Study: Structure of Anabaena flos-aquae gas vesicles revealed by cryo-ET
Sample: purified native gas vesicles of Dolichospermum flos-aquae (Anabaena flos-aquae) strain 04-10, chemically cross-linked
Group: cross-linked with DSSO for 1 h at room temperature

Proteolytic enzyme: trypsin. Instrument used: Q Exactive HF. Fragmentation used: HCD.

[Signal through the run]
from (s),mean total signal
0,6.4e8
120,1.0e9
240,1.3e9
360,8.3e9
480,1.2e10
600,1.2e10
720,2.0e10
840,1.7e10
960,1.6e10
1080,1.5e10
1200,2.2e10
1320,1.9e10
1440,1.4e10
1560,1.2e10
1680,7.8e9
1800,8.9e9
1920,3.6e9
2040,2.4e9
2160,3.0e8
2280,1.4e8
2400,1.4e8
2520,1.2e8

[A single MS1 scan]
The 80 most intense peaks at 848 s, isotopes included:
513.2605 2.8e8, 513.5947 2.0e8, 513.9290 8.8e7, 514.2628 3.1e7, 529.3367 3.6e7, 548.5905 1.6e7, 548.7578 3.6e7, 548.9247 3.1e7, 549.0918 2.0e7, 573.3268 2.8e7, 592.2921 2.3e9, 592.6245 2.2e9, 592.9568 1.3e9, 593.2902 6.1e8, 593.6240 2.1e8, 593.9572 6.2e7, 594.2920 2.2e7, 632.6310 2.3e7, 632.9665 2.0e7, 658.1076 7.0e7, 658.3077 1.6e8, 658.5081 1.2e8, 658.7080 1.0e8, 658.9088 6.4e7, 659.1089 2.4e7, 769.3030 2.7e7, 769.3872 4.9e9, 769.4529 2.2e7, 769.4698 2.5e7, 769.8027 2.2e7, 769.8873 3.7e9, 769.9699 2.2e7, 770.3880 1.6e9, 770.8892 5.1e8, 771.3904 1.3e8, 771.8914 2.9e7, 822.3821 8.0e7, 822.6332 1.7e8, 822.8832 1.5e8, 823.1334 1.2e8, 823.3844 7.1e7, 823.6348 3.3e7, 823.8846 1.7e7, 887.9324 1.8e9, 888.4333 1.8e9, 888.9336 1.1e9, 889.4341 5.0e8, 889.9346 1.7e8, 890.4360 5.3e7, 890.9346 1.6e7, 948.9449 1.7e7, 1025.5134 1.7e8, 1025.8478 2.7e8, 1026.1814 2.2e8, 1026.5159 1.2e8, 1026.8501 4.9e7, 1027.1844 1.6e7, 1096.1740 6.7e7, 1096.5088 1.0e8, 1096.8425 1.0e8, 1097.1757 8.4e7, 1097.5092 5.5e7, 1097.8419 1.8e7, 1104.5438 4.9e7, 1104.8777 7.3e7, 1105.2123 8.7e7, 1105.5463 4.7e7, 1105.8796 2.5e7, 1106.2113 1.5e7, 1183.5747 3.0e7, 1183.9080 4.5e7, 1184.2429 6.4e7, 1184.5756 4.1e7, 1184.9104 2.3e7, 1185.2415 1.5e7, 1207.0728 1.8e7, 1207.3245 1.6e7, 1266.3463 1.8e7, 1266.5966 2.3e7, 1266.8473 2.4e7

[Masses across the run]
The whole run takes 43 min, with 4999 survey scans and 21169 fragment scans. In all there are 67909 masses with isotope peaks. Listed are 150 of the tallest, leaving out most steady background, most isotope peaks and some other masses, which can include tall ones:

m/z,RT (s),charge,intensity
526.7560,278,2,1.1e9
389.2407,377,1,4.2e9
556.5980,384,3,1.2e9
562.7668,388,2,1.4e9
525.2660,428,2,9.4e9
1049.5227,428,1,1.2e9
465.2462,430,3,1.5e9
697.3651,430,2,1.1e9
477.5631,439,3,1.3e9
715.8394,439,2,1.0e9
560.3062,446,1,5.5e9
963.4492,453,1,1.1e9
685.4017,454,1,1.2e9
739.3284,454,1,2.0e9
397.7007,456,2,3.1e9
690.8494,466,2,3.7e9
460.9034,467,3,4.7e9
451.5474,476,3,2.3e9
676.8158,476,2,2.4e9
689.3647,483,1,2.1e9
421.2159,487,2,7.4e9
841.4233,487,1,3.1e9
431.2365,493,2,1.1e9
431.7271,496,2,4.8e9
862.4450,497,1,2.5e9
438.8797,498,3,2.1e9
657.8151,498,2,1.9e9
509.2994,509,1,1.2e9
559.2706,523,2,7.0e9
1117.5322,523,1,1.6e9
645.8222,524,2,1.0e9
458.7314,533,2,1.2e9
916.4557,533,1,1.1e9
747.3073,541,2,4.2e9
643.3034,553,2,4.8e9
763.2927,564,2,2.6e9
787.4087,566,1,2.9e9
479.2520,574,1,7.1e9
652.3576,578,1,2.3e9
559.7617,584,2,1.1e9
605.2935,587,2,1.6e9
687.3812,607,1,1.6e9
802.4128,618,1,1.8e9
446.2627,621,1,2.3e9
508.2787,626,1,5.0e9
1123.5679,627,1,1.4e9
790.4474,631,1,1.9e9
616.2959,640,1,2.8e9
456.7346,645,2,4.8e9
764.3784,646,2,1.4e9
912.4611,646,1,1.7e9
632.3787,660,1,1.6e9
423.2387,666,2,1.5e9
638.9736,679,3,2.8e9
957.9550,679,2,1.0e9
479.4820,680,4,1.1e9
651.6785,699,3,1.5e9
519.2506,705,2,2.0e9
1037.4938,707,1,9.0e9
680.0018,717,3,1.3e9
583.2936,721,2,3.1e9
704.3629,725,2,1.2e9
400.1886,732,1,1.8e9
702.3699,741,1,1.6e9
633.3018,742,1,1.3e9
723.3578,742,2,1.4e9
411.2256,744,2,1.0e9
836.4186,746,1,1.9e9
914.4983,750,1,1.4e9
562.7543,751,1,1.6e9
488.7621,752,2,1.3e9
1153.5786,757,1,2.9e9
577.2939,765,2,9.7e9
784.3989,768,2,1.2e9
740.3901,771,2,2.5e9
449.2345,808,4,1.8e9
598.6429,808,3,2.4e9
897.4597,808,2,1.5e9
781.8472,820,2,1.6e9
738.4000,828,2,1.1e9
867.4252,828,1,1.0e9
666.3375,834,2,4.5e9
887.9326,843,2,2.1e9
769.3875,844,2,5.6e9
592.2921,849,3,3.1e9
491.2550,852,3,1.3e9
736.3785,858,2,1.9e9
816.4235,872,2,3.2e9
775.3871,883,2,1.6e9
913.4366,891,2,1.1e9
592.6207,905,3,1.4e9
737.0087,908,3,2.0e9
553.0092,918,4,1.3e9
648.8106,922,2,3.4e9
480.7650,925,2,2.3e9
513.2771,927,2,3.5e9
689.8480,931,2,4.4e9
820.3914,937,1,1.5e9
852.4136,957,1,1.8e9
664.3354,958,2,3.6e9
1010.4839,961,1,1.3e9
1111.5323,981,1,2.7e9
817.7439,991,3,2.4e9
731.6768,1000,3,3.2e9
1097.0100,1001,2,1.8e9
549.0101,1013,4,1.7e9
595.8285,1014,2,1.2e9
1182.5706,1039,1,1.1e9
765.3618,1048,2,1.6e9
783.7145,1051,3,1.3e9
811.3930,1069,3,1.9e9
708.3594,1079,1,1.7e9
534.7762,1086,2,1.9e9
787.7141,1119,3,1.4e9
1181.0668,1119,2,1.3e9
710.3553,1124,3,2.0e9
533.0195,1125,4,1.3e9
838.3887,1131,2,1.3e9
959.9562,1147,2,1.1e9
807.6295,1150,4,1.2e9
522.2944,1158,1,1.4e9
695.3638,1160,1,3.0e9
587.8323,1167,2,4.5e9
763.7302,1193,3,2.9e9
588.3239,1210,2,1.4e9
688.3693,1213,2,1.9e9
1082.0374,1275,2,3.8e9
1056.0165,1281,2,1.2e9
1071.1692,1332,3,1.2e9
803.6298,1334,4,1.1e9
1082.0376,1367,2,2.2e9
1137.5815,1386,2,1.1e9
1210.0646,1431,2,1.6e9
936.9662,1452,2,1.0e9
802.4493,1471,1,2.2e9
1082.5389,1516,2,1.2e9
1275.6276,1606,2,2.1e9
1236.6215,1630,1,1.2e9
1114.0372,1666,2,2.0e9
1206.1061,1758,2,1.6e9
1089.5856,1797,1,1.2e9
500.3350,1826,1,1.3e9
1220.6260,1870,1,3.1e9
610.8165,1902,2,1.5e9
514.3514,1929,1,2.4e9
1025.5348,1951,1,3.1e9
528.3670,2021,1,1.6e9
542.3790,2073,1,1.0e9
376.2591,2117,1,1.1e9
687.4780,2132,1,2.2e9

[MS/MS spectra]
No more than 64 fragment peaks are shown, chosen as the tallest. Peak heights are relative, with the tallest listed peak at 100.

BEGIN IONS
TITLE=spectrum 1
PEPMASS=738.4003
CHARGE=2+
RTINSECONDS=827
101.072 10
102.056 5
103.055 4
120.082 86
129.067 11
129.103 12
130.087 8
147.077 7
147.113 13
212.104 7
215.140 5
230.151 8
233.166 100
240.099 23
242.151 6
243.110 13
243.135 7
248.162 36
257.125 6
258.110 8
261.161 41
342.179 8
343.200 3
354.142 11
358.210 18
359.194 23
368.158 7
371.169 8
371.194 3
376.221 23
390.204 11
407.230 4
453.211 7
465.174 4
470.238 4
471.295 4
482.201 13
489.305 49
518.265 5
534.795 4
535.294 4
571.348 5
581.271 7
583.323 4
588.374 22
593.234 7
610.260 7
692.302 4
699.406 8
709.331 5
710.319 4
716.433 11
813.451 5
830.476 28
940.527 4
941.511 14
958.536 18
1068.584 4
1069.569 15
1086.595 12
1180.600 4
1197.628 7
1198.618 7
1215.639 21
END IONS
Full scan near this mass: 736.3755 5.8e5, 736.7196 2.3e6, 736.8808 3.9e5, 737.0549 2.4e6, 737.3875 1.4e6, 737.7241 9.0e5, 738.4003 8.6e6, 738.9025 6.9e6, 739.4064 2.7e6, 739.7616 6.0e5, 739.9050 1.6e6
Proposed peptide: FLEQQNQVLQTK 99%
From: Keratin, type II cytoskeletal 1 (KRT1, P04264, Homo sapiens) (or a close relative), a common contaminant
Ion assignments: 147.11 -> y1 | 248.16 -> y2 | 376.22 -> y3 | 489.31 -> y4 | 588.37 -> y5 | 716.43 -> y6 | 830.48 -> y7 | 958.54 -> y8 | 1086.60 -> y9 | 1215.64 -> y10 | 261.16 -> b2 | 390.20 -> b3 | 518.27 -> b4 | 129.10 -> y1-H2O | 130.09 -> y1-NH3 | 230.15 -> y2-H2O | 358.21 -> y3-H2O | 359.19 -> y3-NH3 | 471.30 -> y4-H2O | 571.35 -> y5-NH3 | 699.41 -> y6-NH3 | 813.45 -> y7-NH3 | 407.23 -> y7-NH3 2+ | 940.53 -> y8-H2O | 941.51 -> y8-NH3 | 1068.58 -> y9-H2O | 1069.57 -> y9-NH3 | 534.80 -> y9-H2O 2+ | 535.29 -> y9-NH3 2+ | 1197.63 -> y10-H2O | 1198.62 -> y10-NH3 | 233.17 -> a2 | 215.14 -> internal LE-CO | 240.10 -> internal EQ-H2O | 242.15 -> internal LQ | 243.11 -> internal QN | 243.14 -> internal LE | 257.13 -> internal QQ | 258.11 -> internal EQ | 342.18 -> internal NQV | 343.20 -> internal LQT | 371.17 -> internal QQN | 371.19 -> internal LEQ | 470.24 -> internal QNQV | 101.07 -> imm. Q | 102.06 -> imm. E | 120.08 -> imm. F

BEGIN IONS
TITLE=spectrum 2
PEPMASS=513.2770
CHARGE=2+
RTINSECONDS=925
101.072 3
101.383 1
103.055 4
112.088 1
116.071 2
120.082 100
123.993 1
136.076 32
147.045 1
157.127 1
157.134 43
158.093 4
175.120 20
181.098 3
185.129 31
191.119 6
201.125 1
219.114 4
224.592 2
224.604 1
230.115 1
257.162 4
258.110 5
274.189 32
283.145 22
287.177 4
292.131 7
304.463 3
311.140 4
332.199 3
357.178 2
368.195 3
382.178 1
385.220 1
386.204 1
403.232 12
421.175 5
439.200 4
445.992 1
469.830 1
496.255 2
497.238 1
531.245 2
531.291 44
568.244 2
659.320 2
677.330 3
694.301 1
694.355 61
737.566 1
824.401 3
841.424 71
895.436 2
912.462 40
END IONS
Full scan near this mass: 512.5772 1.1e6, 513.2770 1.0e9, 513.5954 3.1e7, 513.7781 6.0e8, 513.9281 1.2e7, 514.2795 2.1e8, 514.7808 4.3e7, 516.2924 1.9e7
Proposed peptide: LAFYQEVR 99%
From: Gas vesicle protein GvpC (gvpC, A0ACC7S114)
Ion assignments: 175.12 -> y1 | 274.19 -> y2 | 403.23 -> y3 | 531.29 -> y4 | 694.36 -> y5 | 841.42 -> y6 | 912.46 -> y7 | 185.13 -> b2 | 332.20 -> b3 | 158.09 -> y1-NH3 | 257.16 -> y2-NH3 | 385.22 -> y3-H2O | 386.20 -> y3-NH3 | 677.33 -> y5-NH3 | 824.40 -> y6-NH3 | 895.44 -> y7-NH3 | 157.13 -> a2 | 191.12 -> internal AF-CO | 219.11 -> internal AF | 230.12 -> internal QE-CO | 258.11 -> internal QE | 283.15 -> internal FY-CO | 292.13 -> internal YQ | 311.14 -> internal FY | 357.18 -> internal QEV | 382.18 -> internal AFY | 421.18 -> internal YQE | 439.20 -> internal FYQ | 568.24 -> internal FYQE | 101.07 -> imm. Q | 112.09 -> imm. R-NH3 | 120.08 -> imm. F | 136.08 -> imm. Y

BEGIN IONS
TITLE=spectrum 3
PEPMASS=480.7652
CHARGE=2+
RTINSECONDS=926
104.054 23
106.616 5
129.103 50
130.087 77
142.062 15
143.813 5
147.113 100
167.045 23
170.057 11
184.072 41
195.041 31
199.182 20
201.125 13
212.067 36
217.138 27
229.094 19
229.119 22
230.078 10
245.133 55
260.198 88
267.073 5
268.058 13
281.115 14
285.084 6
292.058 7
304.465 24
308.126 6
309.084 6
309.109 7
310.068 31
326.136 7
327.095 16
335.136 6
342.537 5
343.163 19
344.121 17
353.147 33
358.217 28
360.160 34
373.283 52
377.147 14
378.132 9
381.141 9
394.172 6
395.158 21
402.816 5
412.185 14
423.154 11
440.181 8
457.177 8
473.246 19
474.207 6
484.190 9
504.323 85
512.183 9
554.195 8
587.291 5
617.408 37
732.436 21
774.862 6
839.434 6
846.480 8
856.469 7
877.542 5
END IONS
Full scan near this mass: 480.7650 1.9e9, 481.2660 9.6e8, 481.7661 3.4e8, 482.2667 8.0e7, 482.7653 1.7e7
Proposed peptide: NNDIMLIK 99%
From: Serine protease 1 (PRSS1, P00760, Bos taurus), a common contaminant
Ion assignments: 147.11 -> y1 | 260.20 -> y2 | 373.28 -> y3 | 504.32 -> y4 | 617.41 -> y5 | 732.44 -> y6 | 846.48 -> y7 | 229.09 -> b2 | 344.12 -> b3 | 129.10 -> y1-H2O | 130.09 -> y1-NH3 | 212.07 -> b2-NH3 | 327.10 -> b3-NH3 | 440.18 -> b4-NH3 | 201.13 -> internal DI-CO | 217.14 -> internal IM-CO | 229.12 -> internal DI | 230.08 -> internal ND | 245.13 -> internal IM | 343.16 -> internal NDI | 358.22 -> internal IML | 360.16 -> internal DIM | 473.25 -> internal DIML | 474.21 -> internal NDIM | 104.05 -> imm. M

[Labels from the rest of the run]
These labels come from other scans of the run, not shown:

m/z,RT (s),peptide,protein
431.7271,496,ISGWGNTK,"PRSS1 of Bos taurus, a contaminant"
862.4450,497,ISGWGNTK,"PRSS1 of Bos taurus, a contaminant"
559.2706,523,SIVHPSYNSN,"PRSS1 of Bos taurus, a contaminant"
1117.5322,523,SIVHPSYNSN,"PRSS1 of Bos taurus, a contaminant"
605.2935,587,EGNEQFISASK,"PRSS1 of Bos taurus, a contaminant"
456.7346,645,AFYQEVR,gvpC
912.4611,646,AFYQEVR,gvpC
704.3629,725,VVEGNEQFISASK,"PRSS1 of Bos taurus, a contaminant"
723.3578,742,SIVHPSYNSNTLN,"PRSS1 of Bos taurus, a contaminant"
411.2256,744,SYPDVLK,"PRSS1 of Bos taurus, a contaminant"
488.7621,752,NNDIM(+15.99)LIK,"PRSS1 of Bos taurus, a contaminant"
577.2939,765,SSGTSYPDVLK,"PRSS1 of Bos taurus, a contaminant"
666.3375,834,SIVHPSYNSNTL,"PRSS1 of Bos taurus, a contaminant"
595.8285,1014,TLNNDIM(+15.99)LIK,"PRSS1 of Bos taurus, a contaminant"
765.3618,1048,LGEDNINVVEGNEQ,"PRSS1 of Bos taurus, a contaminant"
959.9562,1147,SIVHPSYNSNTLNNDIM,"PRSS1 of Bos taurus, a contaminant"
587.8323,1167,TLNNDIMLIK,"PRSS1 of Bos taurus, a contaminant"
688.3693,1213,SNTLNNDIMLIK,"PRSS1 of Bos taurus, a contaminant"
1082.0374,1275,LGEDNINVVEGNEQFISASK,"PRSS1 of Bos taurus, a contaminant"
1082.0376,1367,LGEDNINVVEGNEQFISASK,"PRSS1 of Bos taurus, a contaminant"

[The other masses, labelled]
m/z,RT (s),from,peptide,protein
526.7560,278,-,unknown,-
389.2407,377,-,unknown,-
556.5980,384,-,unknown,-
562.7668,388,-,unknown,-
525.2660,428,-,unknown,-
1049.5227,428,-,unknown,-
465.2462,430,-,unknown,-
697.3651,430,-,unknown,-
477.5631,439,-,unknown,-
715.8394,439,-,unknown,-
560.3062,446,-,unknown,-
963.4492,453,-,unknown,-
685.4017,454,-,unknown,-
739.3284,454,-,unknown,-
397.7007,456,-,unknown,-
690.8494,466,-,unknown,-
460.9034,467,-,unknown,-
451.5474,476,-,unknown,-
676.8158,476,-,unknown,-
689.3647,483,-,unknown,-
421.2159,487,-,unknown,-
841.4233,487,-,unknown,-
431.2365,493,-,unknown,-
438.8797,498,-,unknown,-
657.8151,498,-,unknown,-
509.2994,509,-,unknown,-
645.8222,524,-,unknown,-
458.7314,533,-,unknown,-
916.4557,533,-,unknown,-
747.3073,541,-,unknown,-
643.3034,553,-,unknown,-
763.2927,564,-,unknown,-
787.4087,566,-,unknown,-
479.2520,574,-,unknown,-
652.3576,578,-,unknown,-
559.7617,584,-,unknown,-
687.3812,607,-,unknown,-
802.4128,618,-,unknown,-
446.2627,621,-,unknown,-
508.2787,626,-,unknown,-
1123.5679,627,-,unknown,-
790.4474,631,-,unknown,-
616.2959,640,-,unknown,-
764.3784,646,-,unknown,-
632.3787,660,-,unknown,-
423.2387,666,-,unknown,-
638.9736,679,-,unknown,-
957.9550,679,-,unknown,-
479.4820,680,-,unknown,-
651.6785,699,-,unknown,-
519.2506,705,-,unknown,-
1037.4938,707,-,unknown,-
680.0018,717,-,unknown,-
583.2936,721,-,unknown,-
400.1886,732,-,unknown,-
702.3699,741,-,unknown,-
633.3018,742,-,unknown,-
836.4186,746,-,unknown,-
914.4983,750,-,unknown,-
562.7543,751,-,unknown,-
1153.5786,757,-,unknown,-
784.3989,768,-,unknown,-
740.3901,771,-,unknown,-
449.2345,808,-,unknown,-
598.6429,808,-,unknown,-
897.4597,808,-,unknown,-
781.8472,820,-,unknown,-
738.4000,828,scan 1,FLEQQNQVLQTK,"KRT1 of Homo sapiens (or a close relative), a contaminant"
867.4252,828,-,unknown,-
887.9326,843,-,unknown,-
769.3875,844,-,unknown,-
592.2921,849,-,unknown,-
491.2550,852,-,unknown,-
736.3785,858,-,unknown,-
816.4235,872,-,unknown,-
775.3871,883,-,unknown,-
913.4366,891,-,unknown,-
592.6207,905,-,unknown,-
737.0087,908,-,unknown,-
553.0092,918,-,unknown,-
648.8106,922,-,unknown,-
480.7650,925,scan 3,NNDIMLIK,"PRSS1 of Bos taurus, a contaminant"
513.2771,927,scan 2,LAFYQEVR,gvpC
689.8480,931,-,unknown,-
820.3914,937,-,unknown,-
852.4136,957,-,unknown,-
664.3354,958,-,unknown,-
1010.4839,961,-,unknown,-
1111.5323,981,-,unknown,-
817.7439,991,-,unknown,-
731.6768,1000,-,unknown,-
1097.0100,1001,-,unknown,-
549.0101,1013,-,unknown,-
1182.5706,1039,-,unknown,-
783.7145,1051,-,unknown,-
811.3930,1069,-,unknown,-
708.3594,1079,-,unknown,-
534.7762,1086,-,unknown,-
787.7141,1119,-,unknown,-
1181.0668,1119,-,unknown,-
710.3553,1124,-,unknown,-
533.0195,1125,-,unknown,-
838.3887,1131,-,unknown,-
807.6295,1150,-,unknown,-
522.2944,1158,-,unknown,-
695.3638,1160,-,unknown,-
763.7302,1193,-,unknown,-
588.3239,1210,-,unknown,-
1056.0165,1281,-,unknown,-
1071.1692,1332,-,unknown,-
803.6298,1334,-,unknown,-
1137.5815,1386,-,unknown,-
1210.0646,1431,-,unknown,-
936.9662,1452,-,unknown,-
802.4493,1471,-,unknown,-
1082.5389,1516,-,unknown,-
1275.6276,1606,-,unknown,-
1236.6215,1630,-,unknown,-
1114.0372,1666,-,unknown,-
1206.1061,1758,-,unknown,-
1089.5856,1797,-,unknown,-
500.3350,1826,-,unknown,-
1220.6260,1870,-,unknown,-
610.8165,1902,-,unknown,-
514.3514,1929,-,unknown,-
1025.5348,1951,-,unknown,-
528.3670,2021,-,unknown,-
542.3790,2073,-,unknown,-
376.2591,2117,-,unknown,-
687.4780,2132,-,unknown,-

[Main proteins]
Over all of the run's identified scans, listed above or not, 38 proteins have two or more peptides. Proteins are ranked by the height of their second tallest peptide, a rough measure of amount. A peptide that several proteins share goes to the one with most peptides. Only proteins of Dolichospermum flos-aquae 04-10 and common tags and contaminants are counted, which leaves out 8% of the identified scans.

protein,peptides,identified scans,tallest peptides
"Serine protease 1 (PRSS1, P00760, Bos taurus), a common contaminant",66,306,9.7e9 7.0e9 4.8e9
"Gas vesicle protein GvpC (gvpC, A0ACC7S114)",42,112,4.8e9 3.5e9 1.8e9
"Gas vesicle structural protein GvpA (gvpA, A0ACC7S0I8)",16,56,7.0e8 6.8e8 3.7e8
"Keratin, type II cytoskeletal 1 (KRT1, P04264, Homo sapiens), a common contaminant",38,53,1.1e9 6.7e8 5.6e8
"Gas vesicle protein (FJR39_01450, A0ACC7S181)",5,10,1.3e9 5.5e8 4.3e6
"Keratin, type I cytoskeletal 10 (KRT10, P13645, Homo sapiens), a common contaminant",25,36,3.8e8 2.7e8 1.9e8
"Keratin, type I cytoskeletal 9 (KRT9, P35527, Homo sapiens), a common contaminant",19,28,2.0e8 1.9e8 6.8e7
"Keratin, type II cytoskeletal 2 epidermal (KRT2, P35908, Homo sapiens), a common contaminant",21,25,1.3e8 1.2e8 1.1e8
"Peptidoglycan-binding protein (FJR39_04165, A0ACC7S2D0)",3,3,1.3e8 1.1e8 5.7e7
"30S ribosomal protein S3 (rpsC, A0ACC7S1S2)",9,10,7.2e7 5.3e7 2.9e7
"Keratin, type II cytoskeletal 5 (KRT5, P13647, Homo sapiens), a common contaminant",13,13,4.9e7 4.3e7 1.8e7
"50S ribosomal protein L17 (rplQ, A0ACC7S1A1)",3,3,5.4e7 3.8e7 1.1e7
"Uncharacterized protein (FJR39_07480, A0ACC7S3N7)",4,4,5.7e7 3.2e7 1.8e7
"Keratin, type I cytoskeletal 16 (KRT16, P08779, Homo sapiens), a common contaminant",8,9,3.3e7 3.0e7 1.2e7
"30S ribosomal protein S4 (rpsD, A0ACC7S7S7)",7,9,5.2e7 2.9e7 2.1e7
"Gas vesicle protein K (FJR39_01465, A0ACC7S0V1)",5,7,3.1e7 2.8e7 1.9e7
"Uncharacterized protein (FJR39_05055, A0ACC7S2C3)",3,3,3.9e7 2.2e7 5.8e6
"Gas vesicle protein GvpN (gvpN, A0ACC7S0R0)",7,7,7.3e7 1.6e7 1.5e7
"Keratin, type I cytoskeletal 14 (KRT14, P02533, Homo sapiens), a common contaminant",7,8,2.2e7 1.5e7 1.0e7
"SIMPL domain-containing protein (FJR39_01670, A0ACC7S1W4)",2,2,3.2e7 1.3e7
"50S ribosomal protein L20 (rplT, A0ACC7SA96)",2,2,1.6e7 1.1e7
"Crp/Fnr family transcriptional regulator (FJR39_20520, A0ACC7SAJ8)",6,6,2.8e7 9.2e6 8.0e6
"Photosystem I reaction center subunit X (FJR39_09490, A0ACC7S5E7)",5,6,1.1e7 9.1e6 6.2e6
"Photosystem I reaction center subunit XII (FJR39_01975, A0ACC7S0R1)",3,3,1.5e7 8.6e6 4.1e6
"Keratin, type II cytoskeletal 6B (KRT6B, P04259, Homo sapiens), a common contaminant",4,5,9.9e6 8.4e6 8.0e6
"Photosystem I core protein PsaA (psaA, A0ACC7S7E3)",2,2,1.4e7 8.3e6
"Uncharacterized protein (FJR39_18190, A0ACC7S8Y8)",2,2,1.3e7 7.5e6
"Allophycocyanin (FJR39_09495, A0ACC7S4M7)",3,3,4.7e7 5.8e6 0
"30S ribosomal protein S5 (rpsE, A0ACC7S2C4)",2,2,2.7e7 5.2e6
"Phycocyanin subunit beta (FJR39_01990, A0ACC7S0U7)",2,2,5.3e6 4.5e6
"Form I ribulose bisphosphate carboxylase large subunit (FJR39_19645, A0ACC7SB58)",2,2,1.7e7 4.0e6
"Photosystem I core protein PsaB (psaB, A0ACC7S704)",2,2,1.5e7 3.9e6
"Hornerin (HRNR, Q86YZ3, Homo sapiens), a common contaminant",2,3,3.1e6 3.0e6
"50S ribosomal protein L6 (FJR39_02540, A0ACC7S2X7)",2,2,5.7e6 3.0e6
"30S ribosomal protein S14 (rpsN, A0ACC7S9C0)",2,2,4.7e6 1.6e6
"Trypsin-like serine protease (FJR39_12860, A0ACC7S6T5)",2,2,3.4e6 0
"50S ribosomal protein L5 (rplE, A0ACC7S3W1)",2,2,6.4e6 0
"30S ribosomal protein S11 (rpsK, A0ACC7S152)",2,2,4.9e6 0